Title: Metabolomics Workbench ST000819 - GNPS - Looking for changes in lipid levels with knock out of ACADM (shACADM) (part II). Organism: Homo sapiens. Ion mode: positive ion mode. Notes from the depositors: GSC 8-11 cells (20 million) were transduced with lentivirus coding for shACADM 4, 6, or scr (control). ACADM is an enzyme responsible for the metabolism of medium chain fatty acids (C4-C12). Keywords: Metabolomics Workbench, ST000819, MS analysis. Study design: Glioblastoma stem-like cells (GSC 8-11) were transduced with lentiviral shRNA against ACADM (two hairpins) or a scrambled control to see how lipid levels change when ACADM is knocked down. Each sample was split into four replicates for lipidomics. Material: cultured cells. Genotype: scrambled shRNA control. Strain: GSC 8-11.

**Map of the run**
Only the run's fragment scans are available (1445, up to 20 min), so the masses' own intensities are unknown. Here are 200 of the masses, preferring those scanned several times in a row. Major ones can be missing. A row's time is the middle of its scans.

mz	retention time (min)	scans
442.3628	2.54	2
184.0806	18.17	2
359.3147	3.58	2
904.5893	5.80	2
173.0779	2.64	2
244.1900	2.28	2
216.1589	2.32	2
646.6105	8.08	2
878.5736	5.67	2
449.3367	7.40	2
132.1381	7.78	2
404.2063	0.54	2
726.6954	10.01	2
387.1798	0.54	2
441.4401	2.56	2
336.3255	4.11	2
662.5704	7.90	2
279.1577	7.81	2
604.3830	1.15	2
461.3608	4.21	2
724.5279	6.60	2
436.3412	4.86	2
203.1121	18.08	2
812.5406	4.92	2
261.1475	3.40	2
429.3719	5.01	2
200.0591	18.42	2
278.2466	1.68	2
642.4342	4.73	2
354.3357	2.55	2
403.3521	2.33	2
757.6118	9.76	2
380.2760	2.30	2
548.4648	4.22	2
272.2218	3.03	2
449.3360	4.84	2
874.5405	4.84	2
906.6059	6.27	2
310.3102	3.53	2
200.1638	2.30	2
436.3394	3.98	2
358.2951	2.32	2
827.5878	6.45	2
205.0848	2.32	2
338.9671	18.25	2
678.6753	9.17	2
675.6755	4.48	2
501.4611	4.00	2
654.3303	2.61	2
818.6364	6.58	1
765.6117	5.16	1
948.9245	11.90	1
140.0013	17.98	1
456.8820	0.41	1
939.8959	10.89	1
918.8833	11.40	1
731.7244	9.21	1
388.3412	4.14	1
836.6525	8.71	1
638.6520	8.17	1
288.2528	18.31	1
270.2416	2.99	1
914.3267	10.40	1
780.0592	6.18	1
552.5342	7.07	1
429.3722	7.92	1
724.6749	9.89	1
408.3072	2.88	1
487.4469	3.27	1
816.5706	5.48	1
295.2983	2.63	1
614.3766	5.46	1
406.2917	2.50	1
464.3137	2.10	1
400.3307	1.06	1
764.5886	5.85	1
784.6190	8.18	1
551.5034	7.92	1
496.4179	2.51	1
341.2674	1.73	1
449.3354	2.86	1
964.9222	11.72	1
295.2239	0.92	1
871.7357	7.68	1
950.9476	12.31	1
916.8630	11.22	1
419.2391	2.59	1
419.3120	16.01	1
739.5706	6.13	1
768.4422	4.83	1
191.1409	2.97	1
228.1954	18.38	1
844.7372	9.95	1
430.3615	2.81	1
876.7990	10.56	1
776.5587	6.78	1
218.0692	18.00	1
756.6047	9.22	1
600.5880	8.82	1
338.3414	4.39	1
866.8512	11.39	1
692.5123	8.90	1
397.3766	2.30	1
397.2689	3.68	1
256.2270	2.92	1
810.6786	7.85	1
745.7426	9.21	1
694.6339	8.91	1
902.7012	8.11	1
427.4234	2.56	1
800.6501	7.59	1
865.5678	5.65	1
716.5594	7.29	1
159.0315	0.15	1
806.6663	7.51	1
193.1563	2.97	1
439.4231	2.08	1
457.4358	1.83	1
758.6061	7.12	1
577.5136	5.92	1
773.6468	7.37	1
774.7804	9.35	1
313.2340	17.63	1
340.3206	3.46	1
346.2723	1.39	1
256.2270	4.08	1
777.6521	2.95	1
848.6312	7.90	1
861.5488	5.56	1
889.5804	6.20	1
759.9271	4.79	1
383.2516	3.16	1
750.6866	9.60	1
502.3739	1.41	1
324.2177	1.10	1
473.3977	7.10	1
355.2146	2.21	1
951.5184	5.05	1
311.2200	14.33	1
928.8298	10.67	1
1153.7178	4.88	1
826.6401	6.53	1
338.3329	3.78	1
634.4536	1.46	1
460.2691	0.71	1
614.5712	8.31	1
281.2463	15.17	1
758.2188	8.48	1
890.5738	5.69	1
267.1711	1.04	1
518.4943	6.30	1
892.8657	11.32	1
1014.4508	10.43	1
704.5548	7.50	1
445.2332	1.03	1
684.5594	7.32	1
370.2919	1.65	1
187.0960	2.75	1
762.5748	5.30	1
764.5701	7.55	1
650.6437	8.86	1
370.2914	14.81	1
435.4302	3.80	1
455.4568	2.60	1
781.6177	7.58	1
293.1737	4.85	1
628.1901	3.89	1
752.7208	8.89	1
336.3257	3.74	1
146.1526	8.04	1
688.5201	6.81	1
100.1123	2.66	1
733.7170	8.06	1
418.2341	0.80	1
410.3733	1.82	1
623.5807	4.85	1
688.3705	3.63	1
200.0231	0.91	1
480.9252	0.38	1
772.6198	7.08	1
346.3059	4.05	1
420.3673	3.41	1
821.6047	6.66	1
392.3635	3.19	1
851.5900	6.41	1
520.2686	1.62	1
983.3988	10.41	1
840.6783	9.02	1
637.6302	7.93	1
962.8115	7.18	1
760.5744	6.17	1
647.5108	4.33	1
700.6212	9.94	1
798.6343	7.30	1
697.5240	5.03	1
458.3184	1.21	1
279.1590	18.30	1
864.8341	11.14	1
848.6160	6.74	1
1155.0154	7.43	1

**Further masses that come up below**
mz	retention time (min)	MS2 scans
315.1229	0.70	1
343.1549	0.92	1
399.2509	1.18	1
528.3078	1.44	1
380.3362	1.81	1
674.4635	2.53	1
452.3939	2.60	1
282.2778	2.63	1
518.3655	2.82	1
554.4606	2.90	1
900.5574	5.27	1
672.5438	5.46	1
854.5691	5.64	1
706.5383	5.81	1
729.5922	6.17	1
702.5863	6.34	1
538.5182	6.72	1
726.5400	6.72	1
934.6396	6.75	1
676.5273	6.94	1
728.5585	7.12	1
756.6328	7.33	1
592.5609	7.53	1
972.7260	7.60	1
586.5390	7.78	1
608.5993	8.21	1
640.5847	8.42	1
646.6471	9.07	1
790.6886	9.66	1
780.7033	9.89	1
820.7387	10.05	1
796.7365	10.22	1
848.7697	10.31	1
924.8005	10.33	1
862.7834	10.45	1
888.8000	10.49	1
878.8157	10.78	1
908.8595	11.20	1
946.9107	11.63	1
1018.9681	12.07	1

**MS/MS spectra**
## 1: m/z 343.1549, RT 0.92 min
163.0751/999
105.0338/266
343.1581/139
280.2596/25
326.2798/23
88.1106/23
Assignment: [M+H]+ of C20H22O5; best candidate, uncertain: Di(propylene glycol) dibenzoate, CC(COCC(C)OC(=O)c1ccccc1)OC(=O)c1ccccc1. Estimated probability 0.68. Likely class: Benzene and substituted derivatives.
Structure candidates for C20H22O5 [M+H]+, most likely first: Di(propylene glycol) dibenzoate, CC(COCC(C)OC(=O)c1ccccc1)OC(=O)c1ccccc1, p=0.68 | 2-(2-benzoyloxypropoxy)propyl benzoate, CC(COC(=O)c1ccccc1)OCC(C)OC(=O)c1ccccc1, p=0.09 | 3-(3-benzoyloxypropoxy)propyl benzoate, O=C(OCCCOCCCOC(=O)c1ccccc1)c1ccccc1, p=0.08 | 2-(1-benzoyloxypropan-2-yloxy)propyl benzoate, CC(COC(=O)c1ccccc1)OC(C)COC(=O)c1ccccc1, p=0.08 | not listed, p=0.07
Assigned peaks: 163.0751 C10H11O2+ | 105.0338 C7H5O+

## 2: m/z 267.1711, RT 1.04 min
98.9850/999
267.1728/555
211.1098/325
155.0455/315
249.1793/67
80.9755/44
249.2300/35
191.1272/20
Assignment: Best structure, with high confidence: Tributyl phosphate, CCCCOP(=O)(OCCCC)OCCCC (C12H27O4P, [M+H]+). Estimated probability 0.91.
Structure candidates for C12H27O4P [M+H]+, most likely first: Tributyl phosphate, CCCCOP(=O)(OCCCC)OCCCC, p=0.91 | not listed, p=0.09
Assigned peaks: 267.1728 precursor | 211.1098 C8H20O4P+ from *OP(=O)(OCCCC)OCCCC | 155.0455 C4H12O4P+ | 98.9850 H4O4P+

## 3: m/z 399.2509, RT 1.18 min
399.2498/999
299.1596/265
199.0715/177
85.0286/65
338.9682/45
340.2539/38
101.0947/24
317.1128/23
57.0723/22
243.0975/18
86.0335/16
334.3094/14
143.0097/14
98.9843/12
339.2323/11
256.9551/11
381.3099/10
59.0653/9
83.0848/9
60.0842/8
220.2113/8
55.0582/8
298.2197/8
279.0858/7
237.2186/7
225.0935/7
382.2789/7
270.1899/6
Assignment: Tri(butoxyethyl)phosphate, CCCCOCCOP(=O)(OCCOCCCC)OCCOCCCC or a close isomer (C18H39O7P, [M+H]+). Estimated probability 0.90.
Structure candidates for C18H39O7P [M+H]+, most likely first: Tri(butoxyethyl)phosphate, CCCCOCCOP(=O)(OCCOCCCC)OCCOCCCC, p=0.46 | not listed, p=0.54
Assigned peaks: 399.2498 precursor | 299.1596 C12H28O6P+ | 243.0975 C8H20O6P+ | 199.0715 C6H16O5P+ | 143.0097 C2H8O5P+ | 98.9843 H4O4P+ | 85.0286 C4H5O2+

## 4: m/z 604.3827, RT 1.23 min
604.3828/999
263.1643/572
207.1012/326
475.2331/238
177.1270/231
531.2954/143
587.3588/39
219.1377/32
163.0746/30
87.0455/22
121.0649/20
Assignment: [M+NH4]+ of C34H50O8, probably Cc1cc(CCC(=O)OCCOCCOCCOC(=O)CCc2cc(C)c(O)c(C(C)(C)C)c2)cc(C(C)(C)C)c1O. Estimated probability 0.81. Likely class: Benzene and substituted derivatives.
Structure candidates for C34H50O8 [M+NH4]+, most likely first: Cc1cc(CCC(=O)OCCOCCOCCOC(=O)CCc2cc(C)c(O)c(C(C)(C)C)c2)cc(C(C)(C)C)c1O, p=0.81 | Cc1cc(O)c(C(C)(C)C)cc1CCC(=O)OCCOCCOCCOC(=O)CCc1cc(C(C)(C)C)c(O)cc1C, p=0.05 | not listed, p=0.14
Assigned peaks: 604.3828 precursor | 587.3588 C34H51O8+ | 531.2954 C30H43O8+ | 475.2331 C26H35O8+ | 263.1643 C16H23O3+ from *CCOC(=O)CCc1cc(C)c(O)c(C(C)(C)C)c1 | 219.1377 C14H19O2+ from *C(=O)CCc1cc(C)c(O)c(C(C)(C)C)c1 | 207.1012 C12H15O3+ | 177.1270 C12H17O+ from *Cc1cc(C)c(O)c(C(C)(C)C)c1 | 163.0746 C10H11O2+

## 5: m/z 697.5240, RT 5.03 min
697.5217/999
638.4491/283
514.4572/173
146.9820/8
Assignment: [M+Na]+ of SM 32:1;O2, C37H75N2O6P. Estimated probability 0.96.
Assigned peaks: 697.5217 precursor | 638.4491 C34H66NNaO6P+ | 514.4572 C32H61NNaO2+

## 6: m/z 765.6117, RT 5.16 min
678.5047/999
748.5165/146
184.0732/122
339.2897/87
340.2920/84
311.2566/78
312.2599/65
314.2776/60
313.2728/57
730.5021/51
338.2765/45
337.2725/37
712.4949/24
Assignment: Tentatively the lipid SM 36:0;O4 (C41H85N2O8P, [M+H]+). Estimated probability 0.51.
Assigned peaks: 678.5047 C36H73NO8P+ | 313.2728 C19H37O3+ | 311.2566 C19H35O3+ | 184.0732 C5H15NO4P+

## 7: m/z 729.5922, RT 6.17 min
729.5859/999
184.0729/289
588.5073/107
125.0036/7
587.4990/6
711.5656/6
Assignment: sphingomyelin; SM 36:2;O2; C41H81N2O6P; [M+H]+.
Assigned peaks: 729.5859 precursor | 184.0729 C5H15NO4P+

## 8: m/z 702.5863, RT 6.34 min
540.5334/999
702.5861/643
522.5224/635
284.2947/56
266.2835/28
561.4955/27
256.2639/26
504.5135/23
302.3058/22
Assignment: Level 3: C40H79NO8 | [M+H]+ | HexCer 34:0;O2 or isomer.
Assigned peaks: 702.5861 precursor | 540.5334 C34H70NO3+ | 522.5224 C34H68NO2+ | 504.5135 C34H66NO+ | 284.2947 C18H38NO+ | 266.2835 C18H36N+ | 256.2639 C16H34NO+

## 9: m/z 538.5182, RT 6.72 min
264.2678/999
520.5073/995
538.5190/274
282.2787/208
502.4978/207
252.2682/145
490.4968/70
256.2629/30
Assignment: Level 3: Cer 18:1;O2/16:0 | C34H67NO3 | [M+H]+. Double-bond positions are not determined.
Assigned peaks: 538.5190 precursor | 520.5073 C34H66NO2+ | 502.4978 C34H64NO+ | 490.4968 C33H64NO+ | 282.2787 C18H36NO+ | 264.2678 C18H34N+ | 252.2682 C17H34N+

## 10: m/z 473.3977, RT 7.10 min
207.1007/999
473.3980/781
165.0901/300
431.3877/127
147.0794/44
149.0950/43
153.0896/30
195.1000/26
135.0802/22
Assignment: [M+H]+, C31H52O3, CC(=O)Oc1c(C)c(C)c2c(c1C)CCC(C)(CCCC(C)CCCC(C)CCCC(C)C)O2, alpha-TOCHOPHERYL ACETATE [level 2] Chain, branch and double-bond positions are not determined.
Assigned peaks: 473.3980 precursor | 431.3877 C29H51O2+ | 207.1007 C12H15O3+ | 165.0901 C10H13O2+ | 153.0896 C9H13O2+ | 149.0950 C10H13O+ | 147.0794 C10H11O+

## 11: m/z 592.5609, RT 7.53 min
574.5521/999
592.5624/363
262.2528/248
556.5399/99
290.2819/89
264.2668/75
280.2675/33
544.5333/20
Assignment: Tentatively the lipid Cer 38:2;O2 (C38H73NO3, [M+H]+). Estimated probability 0.58.
Assigned peaks: 592.5624 precursor | 574.5521 C38H72NO2+ | 290.2819 C20H36N+ | 264.2668 C18H34N+ | 262.2528 C18H32N+

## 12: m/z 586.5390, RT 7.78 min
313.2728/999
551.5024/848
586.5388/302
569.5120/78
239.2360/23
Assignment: Level 3: DG 16:0_16:0 | C35H68O5 | [M+NH4]+.
Assigned peaks: 586.5388 precursor | 569.5120 C35H69O5+ | 551.5024 C35H67O4+ | 313.2728 C19H37O3+

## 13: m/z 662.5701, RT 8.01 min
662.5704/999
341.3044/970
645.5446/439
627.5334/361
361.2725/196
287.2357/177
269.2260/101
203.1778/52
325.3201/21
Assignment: The fragments point to diacylglycerol: DG 18:0_20:4, C41H72O5, [M+NH4]+. Chain lengths come from the fragments; sn-positions and double-bond positions are open.
Assigned peaks: 662.5704 precursor | 645.5446 C41H73O5+ | 627.5334 C41H71O4+ | 361.2725 C23H37O3+ | 341.3044 C21H41O3+ | 287.2357 C20H31O+ | 269.2260 C20H29+ | 203.1778 C15H23+

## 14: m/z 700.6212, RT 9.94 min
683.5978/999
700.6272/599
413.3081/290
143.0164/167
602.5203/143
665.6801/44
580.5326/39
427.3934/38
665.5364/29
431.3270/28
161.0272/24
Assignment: [M+NH4]+ of C42H82O4S; a weak lead is octadecyl 3-(3-octadecoxy-3-oxopropyl)sulfanylpropanoate, CCCCCCCCCCCCCCCCCCOC(=O)CCSCCC(=O)OCCCCCCCCCCCCCCCCCC or something close to it. Estimated probability 0.52.
Assigned peaks: 700.6272 precursor | 683.5978 C42H83O4S+ | 602.5203 C35H72NO4S+ | 143.0164 C6H7O2S+

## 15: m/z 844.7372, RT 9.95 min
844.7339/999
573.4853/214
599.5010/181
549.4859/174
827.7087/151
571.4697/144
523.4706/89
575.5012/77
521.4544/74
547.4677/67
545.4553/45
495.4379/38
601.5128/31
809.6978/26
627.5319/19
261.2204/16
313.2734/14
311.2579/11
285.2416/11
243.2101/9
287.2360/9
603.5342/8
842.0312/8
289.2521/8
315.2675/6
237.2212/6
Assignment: Level 3: TG 50:4 | C53H94O6 | [M+NH4]+.
Assigned peaks: 844.7339 precursor | 827.7087 C53H95O6+ | 809.6978 C53H93O5+ | 627.5319 C41H71O4+ | 599.5010 C39H67O4+ | 575.5012 C37H67O4+ | 573.4853 C37H65O4+ | 571.4697 C37H63O4+ | 549.4859 C35H65O4+ | 547.4677 C35H63O4+ | 545.4553 C35H61O4+ | 523.4706 C33H63O4+ | 521.4544 C33H61O4+ | 495.4379 C31H59O4+ | 313.2734 C19H37O3+ | 311.2579 C19H35O3+ | 287.2360 C20H31O+ | 285.2416 C17H33O3+ | 261.2204 C18H29O+ | 243.2101 C18H27+

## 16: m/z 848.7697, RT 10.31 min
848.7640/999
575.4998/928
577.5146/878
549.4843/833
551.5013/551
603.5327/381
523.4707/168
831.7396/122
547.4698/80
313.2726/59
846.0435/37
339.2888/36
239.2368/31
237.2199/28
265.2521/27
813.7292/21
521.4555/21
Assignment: Lipid: TG 50:2 (C53H98O6, [M+NH4]+). Only the total of carbons and double bonds is known.
Assigned peaks: 848.7640 precursor | 831.7396 C53H99O6+ | 603.5327 C39H71O4+ | 577.5146 C37H69O4+ | 575.4998 C37H67O4+ | 551.5013 C35H67O4+ | 549.4843 C35H65O4+ | 547.4698 C35H63O4+ | 523.4707 C33H63O4+ | 313.2726 C19H37O3+

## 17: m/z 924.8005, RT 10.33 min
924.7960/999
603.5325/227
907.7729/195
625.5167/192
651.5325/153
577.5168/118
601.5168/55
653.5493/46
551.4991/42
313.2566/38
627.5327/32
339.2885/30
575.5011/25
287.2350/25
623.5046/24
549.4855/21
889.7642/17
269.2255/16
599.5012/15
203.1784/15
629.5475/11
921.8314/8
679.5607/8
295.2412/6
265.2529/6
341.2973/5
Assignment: triacylglycerol; TG 56:6; C59H102O6; [M+NH4]+. Only the total of carbons and double bonds is known.
Assigned peaks: 924.7960 precursor | 907.7729 C59H103O6+ | 889.7642 C59H101O5+ | 653.5493 C43H73O4+ | 651.5325 C43H71O4+ | 629.5475 C41H73O4+ | 627.5327 C41H71O4+ | 625.5167 C41H69O4+ | 623.5046 C41H67O4+ | 603.5325 C39H71O4+ | 601.5168 C39H69O4+ | 599.5012 C39H67O4+ | 577.5168 C37H69O4+ | 575.5011 C37H67O4+ | 551.4991 C35H67O4+ | 549.4855 C35H65O4+ | 339.2885 C21H39O3+ | 287.2350 C20H31O+ | 269.2255 C20H29+ | 203.1784 C15H23+

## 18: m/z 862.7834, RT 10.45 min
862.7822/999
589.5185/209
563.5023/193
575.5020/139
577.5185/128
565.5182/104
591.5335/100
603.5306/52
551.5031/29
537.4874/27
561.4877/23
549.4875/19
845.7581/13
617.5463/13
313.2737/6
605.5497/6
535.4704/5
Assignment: [M+NH4]+ of TG 51:2, C54H100O6 (rule-based lipid annotation). Sum composition; the individual chains are not resolved.
Assigned peaks: 862.7822 precursor | 845.7581 C54H101O6+ | 617.5463 C40H73O4+ | 603.5306 C39H71O4+ | 591.5335 C38H71O4+ | 589.5185 C38H69O4+ | 577.5185 C37H69O4+ | 575.5020 C37H67O4+ | 565.5182 C36H69O4+ | 563.5023 C36H67O4+ | 561.4877 C36H65O4+ | 551.5031 C35H67O4+ | 549.4875 C35H65O4+ | 537.4874 C34H65O4+

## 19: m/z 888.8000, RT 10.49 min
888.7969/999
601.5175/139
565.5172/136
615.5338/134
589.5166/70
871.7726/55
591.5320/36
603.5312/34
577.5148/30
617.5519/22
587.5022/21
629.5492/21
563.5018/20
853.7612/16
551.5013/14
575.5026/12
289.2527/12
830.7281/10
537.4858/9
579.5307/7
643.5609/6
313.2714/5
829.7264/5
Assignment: triacylglycerol; TG 53:3; C56H102O6; [M+NH4]+.
Assigned peaks: 888.7969 precursor | 871.7726 C56H103O6+ | 853.7612 C56H101O5+ | 830.7281 C52H96NO6+ | 643.5609 C42H75O4+ | 629.5492 C41H73O4+ | 617.5519 C40H73O4+ | 615.5338 C40H71O4+ | 603.5312 C39H71O4+ | 601.5175 C39H69O4+ | 591.5320 C38H71O4+ | 589.5166 C38H69O4+ | 587.5022 C38H67O4+ | 579.5307 C37H71O4+ | 577.5148 C37H69O4+ | 575.5026 C37H67O4+ | 565.5172 C36H69O4+ | 563.5018 C36H67O4+ | 551.5013 C35H67O4+ | 537.4858 C34H65O4+ | 289.2527 C20H33O+

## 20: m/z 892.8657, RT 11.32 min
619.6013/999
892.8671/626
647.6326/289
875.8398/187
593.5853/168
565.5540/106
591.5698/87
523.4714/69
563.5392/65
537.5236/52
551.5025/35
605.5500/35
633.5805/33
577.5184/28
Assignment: [M+NH4]+ of C57H110O5. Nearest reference: TG O-54:1; the fit is partial. Sum composition; the individual chains are not resolved.
Assigned peaks: 892.8671 precursor | 647.6326 C43H83O3+ | 619.6013 C41H79O3+ | 593.5853 C39H77O3+ | 591.5698 C39H75O3+ | 563.5392 C37H71O3+ | 551.5025 C35H67O4+ | 537.5236 C35H69O3+

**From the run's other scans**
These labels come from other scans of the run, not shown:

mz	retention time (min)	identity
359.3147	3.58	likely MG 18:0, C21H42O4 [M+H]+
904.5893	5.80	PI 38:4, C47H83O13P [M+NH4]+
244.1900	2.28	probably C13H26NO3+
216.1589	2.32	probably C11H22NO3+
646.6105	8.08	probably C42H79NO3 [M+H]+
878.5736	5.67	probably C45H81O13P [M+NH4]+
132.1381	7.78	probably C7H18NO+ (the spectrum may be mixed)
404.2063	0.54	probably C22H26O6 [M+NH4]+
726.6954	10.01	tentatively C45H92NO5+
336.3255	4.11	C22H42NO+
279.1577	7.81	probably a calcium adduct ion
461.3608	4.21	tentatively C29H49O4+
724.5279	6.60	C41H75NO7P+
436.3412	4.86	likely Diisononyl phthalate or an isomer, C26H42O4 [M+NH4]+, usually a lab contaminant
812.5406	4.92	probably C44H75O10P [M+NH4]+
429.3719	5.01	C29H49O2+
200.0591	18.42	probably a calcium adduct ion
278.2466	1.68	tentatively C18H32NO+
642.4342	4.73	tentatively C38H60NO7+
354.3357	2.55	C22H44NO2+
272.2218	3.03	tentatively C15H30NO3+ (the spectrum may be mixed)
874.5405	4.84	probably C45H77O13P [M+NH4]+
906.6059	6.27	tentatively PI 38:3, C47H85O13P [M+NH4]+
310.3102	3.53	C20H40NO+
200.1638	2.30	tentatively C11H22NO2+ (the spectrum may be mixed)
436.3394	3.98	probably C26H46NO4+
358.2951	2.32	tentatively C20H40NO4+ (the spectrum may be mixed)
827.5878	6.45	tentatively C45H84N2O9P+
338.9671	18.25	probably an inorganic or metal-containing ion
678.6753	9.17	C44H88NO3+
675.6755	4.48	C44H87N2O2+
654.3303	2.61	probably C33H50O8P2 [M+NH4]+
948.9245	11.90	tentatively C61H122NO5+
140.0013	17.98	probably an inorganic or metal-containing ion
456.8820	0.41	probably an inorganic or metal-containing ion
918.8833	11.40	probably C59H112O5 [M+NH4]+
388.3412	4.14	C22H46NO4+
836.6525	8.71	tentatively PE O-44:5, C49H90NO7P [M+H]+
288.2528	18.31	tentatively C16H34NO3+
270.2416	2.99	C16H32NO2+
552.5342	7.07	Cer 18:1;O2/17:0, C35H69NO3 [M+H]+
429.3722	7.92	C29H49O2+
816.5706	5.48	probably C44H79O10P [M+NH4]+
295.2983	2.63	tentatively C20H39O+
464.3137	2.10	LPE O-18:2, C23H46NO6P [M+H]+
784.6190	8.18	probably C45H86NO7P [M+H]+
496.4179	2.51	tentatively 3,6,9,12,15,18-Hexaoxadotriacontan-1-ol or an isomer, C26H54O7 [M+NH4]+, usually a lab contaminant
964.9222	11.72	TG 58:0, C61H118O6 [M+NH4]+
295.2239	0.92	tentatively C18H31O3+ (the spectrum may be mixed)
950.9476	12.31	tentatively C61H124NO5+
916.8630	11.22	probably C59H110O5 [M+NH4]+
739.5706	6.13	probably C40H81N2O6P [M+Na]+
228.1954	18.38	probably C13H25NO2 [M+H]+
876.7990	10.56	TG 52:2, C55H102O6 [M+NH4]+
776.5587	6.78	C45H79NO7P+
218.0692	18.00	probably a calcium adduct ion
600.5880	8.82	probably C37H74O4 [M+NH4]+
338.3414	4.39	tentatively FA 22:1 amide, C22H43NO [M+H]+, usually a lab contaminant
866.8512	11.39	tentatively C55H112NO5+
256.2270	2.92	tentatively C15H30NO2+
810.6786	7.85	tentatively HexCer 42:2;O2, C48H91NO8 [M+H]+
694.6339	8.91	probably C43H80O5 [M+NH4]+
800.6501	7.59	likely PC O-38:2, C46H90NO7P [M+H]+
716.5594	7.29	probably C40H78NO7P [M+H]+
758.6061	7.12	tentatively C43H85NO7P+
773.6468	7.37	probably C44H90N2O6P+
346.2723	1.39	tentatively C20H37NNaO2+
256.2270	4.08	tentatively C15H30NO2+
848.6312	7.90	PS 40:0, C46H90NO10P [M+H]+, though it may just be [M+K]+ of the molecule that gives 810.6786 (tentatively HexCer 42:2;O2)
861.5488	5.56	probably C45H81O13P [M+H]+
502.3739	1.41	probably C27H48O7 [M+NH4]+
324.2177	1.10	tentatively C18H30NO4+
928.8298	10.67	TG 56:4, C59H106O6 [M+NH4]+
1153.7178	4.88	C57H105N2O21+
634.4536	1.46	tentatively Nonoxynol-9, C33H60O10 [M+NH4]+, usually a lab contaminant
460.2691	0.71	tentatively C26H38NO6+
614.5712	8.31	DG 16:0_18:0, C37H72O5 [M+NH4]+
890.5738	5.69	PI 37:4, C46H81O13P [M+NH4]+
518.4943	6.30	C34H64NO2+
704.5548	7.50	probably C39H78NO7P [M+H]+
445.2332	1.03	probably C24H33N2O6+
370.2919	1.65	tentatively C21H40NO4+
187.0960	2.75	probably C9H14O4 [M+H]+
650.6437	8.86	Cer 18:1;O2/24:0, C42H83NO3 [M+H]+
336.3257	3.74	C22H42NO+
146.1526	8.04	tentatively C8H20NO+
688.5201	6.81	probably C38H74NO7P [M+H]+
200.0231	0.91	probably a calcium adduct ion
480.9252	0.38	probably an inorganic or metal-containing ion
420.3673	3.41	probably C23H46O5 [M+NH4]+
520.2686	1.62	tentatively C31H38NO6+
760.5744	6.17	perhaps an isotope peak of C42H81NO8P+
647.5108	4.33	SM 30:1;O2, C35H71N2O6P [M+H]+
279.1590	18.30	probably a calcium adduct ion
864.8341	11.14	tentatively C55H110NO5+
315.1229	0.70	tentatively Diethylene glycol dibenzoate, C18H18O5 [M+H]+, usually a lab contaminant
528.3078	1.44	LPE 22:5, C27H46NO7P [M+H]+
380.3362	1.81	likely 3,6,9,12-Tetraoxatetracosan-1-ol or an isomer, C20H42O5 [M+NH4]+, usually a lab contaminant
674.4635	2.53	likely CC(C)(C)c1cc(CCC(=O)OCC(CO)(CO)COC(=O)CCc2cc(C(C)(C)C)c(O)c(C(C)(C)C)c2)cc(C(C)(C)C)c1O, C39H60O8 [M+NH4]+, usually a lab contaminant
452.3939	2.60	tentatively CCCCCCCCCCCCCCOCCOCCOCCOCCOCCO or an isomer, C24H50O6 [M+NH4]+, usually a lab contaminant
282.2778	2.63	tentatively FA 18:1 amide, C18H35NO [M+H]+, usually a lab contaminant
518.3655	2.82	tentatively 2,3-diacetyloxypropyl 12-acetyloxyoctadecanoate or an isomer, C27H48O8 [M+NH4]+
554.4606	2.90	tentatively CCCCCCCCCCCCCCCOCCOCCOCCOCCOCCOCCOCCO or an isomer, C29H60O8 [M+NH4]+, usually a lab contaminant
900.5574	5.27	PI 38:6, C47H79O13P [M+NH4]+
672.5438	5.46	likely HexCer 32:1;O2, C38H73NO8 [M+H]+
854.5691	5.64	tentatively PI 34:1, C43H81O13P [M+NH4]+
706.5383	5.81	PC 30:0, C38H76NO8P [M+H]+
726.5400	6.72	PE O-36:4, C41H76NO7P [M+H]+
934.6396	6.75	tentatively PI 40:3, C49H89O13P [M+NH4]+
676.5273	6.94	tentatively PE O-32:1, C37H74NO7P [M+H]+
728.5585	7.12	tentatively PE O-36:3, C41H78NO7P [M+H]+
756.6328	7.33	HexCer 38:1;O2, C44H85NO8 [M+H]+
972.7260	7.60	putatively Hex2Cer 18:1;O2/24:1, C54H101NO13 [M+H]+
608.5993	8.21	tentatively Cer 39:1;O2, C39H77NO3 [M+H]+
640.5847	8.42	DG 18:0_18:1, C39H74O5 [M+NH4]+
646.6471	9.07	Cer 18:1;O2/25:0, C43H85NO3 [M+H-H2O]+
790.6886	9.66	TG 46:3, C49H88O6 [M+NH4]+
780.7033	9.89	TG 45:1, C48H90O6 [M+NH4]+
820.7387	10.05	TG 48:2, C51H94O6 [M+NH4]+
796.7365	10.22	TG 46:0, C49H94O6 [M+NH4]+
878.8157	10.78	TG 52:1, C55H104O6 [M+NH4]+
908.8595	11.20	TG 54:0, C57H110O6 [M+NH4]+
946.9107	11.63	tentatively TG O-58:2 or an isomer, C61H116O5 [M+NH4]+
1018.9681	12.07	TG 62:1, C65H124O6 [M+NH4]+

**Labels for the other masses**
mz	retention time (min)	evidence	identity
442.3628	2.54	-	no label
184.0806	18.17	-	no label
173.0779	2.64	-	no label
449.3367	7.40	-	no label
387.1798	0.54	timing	probably [M+H]+ of the molecule that gives 404.2063 (C22H26O6)
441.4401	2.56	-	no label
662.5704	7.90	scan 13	DG 18:0_20:4, C41H72O5 [M+NH4]+
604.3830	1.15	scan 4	likely Cc1cc(CCC(=O)OCCOCCOCCOC(=O)CCc2cc(C)c(O)c(C(C)(C)C)c2)cc(C(C)(C)C)c1O, C34H50O8 [M+NH4]+, usually a lab contaminant
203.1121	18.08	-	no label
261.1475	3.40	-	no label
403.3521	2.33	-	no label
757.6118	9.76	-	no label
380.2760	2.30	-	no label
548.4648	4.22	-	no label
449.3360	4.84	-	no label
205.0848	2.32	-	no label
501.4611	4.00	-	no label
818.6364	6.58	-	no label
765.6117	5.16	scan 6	tentatively SM 36:0;O4, C41H85N2O8P [M+H]+
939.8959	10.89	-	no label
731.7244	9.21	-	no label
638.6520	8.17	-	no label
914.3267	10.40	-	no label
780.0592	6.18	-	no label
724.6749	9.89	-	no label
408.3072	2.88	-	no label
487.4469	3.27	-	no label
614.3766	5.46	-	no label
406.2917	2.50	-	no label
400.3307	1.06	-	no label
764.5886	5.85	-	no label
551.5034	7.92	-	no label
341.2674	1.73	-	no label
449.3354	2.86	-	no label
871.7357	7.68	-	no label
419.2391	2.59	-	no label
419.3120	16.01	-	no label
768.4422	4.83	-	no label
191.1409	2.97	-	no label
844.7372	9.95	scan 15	TG 50:4, C53H94O6 [M+NH4]+
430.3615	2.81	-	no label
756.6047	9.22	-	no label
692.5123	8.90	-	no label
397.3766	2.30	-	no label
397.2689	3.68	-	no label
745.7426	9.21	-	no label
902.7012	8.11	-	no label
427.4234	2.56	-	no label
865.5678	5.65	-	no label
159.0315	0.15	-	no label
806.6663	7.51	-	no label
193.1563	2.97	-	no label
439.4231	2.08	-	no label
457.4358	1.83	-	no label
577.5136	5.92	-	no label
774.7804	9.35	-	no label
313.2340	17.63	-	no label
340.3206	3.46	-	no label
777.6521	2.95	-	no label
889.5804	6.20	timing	probably [M+H]+ of the molecule that gives 906.6059 (tentatively PI 38:3)
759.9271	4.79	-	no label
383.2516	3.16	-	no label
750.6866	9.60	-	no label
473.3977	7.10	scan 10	putatively alpha-TOCHOPHERYL ACETATE or an isomer, C31H52O3 [M+H]+
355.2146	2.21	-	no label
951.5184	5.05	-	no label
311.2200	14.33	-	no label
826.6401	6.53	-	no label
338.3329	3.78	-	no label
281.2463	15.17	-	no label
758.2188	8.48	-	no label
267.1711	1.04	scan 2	Tributyl phosphate, C12H27O4P [M+H]+, usually a lab contaminant
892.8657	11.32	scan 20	tentatively TG O-54:1 or an isomer, C57H110O5 [M+NH4]+
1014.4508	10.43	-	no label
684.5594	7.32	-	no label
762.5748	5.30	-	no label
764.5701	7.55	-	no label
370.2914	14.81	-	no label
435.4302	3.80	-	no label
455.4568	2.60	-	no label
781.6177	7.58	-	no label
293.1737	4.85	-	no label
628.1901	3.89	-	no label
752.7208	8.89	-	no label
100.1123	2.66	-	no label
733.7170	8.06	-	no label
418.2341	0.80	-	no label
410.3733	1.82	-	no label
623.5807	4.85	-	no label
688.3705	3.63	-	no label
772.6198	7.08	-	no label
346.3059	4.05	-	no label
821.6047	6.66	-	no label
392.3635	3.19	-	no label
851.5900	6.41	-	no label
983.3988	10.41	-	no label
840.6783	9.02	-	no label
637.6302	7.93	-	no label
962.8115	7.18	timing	probably [2M+NH4]+ of the molecule that gives 473.3977 (putatively alpha-TOCHOPHERYL ACETATE or an isomer)
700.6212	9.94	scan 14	tentatively octadecyl 3-(3-octadecoxy-3-oxopropyl)sulfanylpropanoate or an isomer, C42H82O4S [M+NH4]+, usually a lab contaminant
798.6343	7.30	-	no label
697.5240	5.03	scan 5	SM 32:1;O2, C37H75N2O6P [M+Na]+
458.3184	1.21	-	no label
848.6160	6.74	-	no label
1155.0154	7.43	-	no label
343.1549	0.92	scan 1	tentatively Di(propylene glycol) dibenzoate, C20H22O5 [M+H]+, usually a lab contaminant
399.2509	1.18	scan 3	Tri(butoxyethyl)phosphate or an isomer, C18H39O7P [M+H]+, usually a lab contaminant
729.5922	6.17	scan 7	SM 36:2;O2, C41H81N2O6P [M+H]+
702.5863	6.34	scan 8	tentatively HexCer 34:0;O2 or an isomer, C40H79NO8 [M+H]+
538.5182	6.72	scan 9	Cer 18:1;O2/16:0, C34H67NO3 [M+H]+
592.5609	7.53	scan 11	tentatively Cer 38:2;O2, C38H73NO3 [M+H]+
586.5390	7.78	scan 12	DG 16:0_16:0, C35H68O5 [M+NH4]+
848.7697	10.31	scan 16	TG 50:2, C53H98O6 [M+NH4]+
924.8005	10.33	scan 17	TG 56:6, C59H102O6 [M+NH4]+
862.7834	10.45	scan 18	TG 51:2, C54H100O6 [M+NH4]+
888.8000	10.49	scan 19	TG 53:3, C56H102O6 [M+NH4]+

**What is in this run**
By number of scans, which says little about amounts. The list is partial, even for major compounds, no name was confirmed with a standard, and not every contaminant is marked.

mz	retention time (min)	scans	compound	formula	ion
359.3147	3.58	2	likely MG 18:0	C21H42O4	[M+H]+
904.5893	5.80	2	PI 38:4	C47H83O13P	[M+NH4]+
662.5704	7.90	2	DG 18:0_20:4	C41H72O5	[M+NH4]+
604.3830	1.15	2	likely Cc1cc(CCC(=O)OCCOCCOCCOC(=O)CCc2cc(C)c(O)c(C(C)(C)C)c2)cc(C(C)(C)C)c1O, usually a lab contaminant	C34H50O8	[M+NH4]+
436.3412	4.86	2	likely Diisononyl phthalate or an isomer, usually a lab contaminant	C26H42O4	[M+NH4]+
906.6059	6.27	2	tentatively PI 38:3	C47H85O13P	[M+NH4]+
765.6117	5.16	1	tentatively SM 36:0;O4	C41H85N2O8P	[M+H]+
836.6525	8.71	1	tentatively PE O-44:5	C49H90NO7P	[M+H]+
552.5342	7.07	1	Cer 18:1;O2/17:0	C35H69NO3	[M+H]+
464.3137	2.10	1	LPE O-18:2	C23H46NO6P	[M+H]+
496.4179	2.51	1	tentatively 3,6,9,12,15,18-Hexaoxadotriacontan-1-ol or an isomer, usually a lab contaminant	C26H54O7	[M+NH4]+
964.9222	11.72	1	TG 58:0	C61H118O6	[M+NH4]+
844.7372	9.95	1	TG 50:4	C53H94O6	[M+NH4]+
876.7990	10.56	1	TG 52:2	C55H102O6	[M+NH4]+
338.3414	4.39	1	tentatively FA 22:1 amide, usually a lab contaminant	C22H43NO	[M+H]+
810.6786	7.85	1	tentatively HexCer 42:2;O2	C48H91NO8	[M+H]+
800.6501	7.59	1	likely PC O-38:2	C46H90NO7P	[M+H]+
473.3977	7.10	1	putatively alpha-TOCHOPHERYL ACETATE or an isomer	C31H52O3	[M+H]+
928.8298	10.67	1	TG 56:4	C59H106O6	[M+NH4]+
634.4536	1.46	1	tentatively Nonoxynol-9, usually a lab contaminant	C33H60O10	[M+NH4]+
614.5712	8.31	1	DG 16:0_18:0	C37H72O5	[M+NH4]+
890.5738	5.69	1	PI 37:4	C46H81O13P	[M+NH4]+
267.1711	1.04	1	Tributyl phosphate, usually a lab contaminant	C12H27O4P	[M+H]+
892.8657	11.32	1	tentatively TG O-54:1 or an isomer	C57H110O5	[M+NH4]+
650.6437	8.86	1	Cer 18:1;O2/24:0	C42H83NO3	[M+H]+
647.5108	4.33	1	SM 30:1;O2	C35H71N2O6P	[M+H]+
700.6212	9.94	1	tentatively octadecyl 3-(3-octadecoxy-3-oxopropyl)sulfanylpropanoate or an isomer, usually a lab contaminant	C42H82O4S	[M+NH4]+
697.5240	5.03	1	SM 32:1;O2	C37H75N2O6P	[M+Na]+
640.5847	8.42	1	DG 18:0_18:1	C39H74O5	[M+NH4]+
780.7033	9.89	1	TG 45:1	C48H90O6	[M+NH4]+
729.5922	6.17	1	SM 36:2;O2	C41H81N2O6P	[M+H]+
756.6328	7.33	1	HexCer 38:1;O2	C44H85NO8	[M+H]+
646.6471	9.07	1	Cer 18:1;O2/25:0	C43H85NO3	[M+H-H2O]+
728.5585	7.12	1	tentatively PE O-36:3	C41H78NO7P	[M+H]+
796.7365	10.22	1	TG 46:0	C49H94O6	[M+NH4]+
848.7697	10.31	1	TG 50:2	C53H98O6	[M+NH4]+
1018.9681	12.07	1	TG 62:1	C65H124O6	[M+NH4]+
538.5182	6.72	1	Cer 18:1;O2/16:0	C34H67NO3	[M+H]+
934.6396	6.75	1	tentatively PI 40:3	C49H89O13P	[M+NH4]+
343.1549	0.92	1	tentatively Di(propylene glycol) dibenzoate, usually a lab contaminant	C20H22O5	[M+H]+
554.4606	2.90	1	tentatively CCCCCCCCCCCCCCCOCCOCCOCCOCCOCCOCCOCCO or an isomer, usually a lab contaminant	C29H60O8	[M+NH4]+
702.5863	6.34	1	tentatively HexCer 34:0;O2 or an isomer	C40H79NO8	[M+H]+
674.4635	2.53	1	likely CC(C)(C)c1cc(CCC(=O)OCC(CO)(CO)COC(=O)CCc2cc(C(C)(C)C)c(O)c(C(C)(C)C)c2)cc(C(C)(C)C)c1O, usually a lab contaminant	C39H60O8	[M+NH4]+
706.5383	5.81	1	PC 30:0	C38H76NO8P	[M+H]+
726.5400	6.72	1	PE O-36:4	C41H76NO7P	[M+H]+
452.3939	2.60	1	tentatively CCCCCCCCCCCCCCOCCOCCOCCOCCOCCO or an isomer, usually a lab contaminant	C24H50O6	[M+NH4]+
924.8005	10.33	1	TG 56:6	C59H102O6	[M+NH4]+
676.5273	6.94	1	tentatively PE O-32:1	C37H74NO7P	[M+H]+
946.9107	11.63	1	tentatively TG O-58:2 or an isomer	C61H116O5	[M+NH4]+
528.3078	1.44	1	LPE 22:5	C27H46NO7P	[M+H]+
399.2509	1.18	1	Tri(butoxyethyl)phosphate or an isomer, usually a lab contaminant	C18H39O7P	[M+H]+
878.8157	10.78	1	TG 52:1	C55H104O6	[M+NH4]+
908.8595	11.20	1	TG 54:0	C57H110O6	[M+NH4]+
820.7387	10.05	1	TG 48:2	C51H94O6	[M+NH4]+
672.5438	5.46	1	likely HexCer 32:1;O2	C38H73NO8	[M+H]+
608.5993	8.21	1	tentatively Cer 39:1;O2	C39H77NO3	[M+H]+
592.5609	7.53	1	tentatively Cer 38:2;O2	C38H73NO3	[M+H]+
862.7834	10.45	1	TG 51:2	C54H100O6	[M+NH4]+
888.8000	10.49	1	TG 53:3	C56H102O6	[M+NH4]+
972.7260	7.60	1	putatively Hex2Cer 18:1;O2/24:1	C54H101NO13	[M+H]+
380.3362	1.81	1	likely 3,6,9,12-Tetraoxatetracosan-1-ol or an isomer, usually a lab contaminant	C20H42O5	[M+NH4]+
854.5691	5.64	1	tentatively PI 34:1	C43H81O13P	[M+NH4]+
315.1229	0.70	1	tentatively Diethylene glycol dibenzoate, usually a lab contaminant	C18H18O5	[M+H]+
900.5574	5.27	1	PI 38:6	C47H79O13P	[M+NH4]+
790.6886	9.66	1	TG 46:3	C49H88O6	[M+NH4]+
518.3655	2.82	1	tentatively 2,3-diacetyloxypropyl 12-acetyloxyoctadecanoate or an isomer	C27H48O8	[M+NH4]+
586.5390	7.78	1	DG 16:0_16:0	C35H68O5	[M+NH4]+
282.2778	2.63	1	tentatively FA 18:1 amide, usually a lab contaminant	C18H35NO	[M+H]+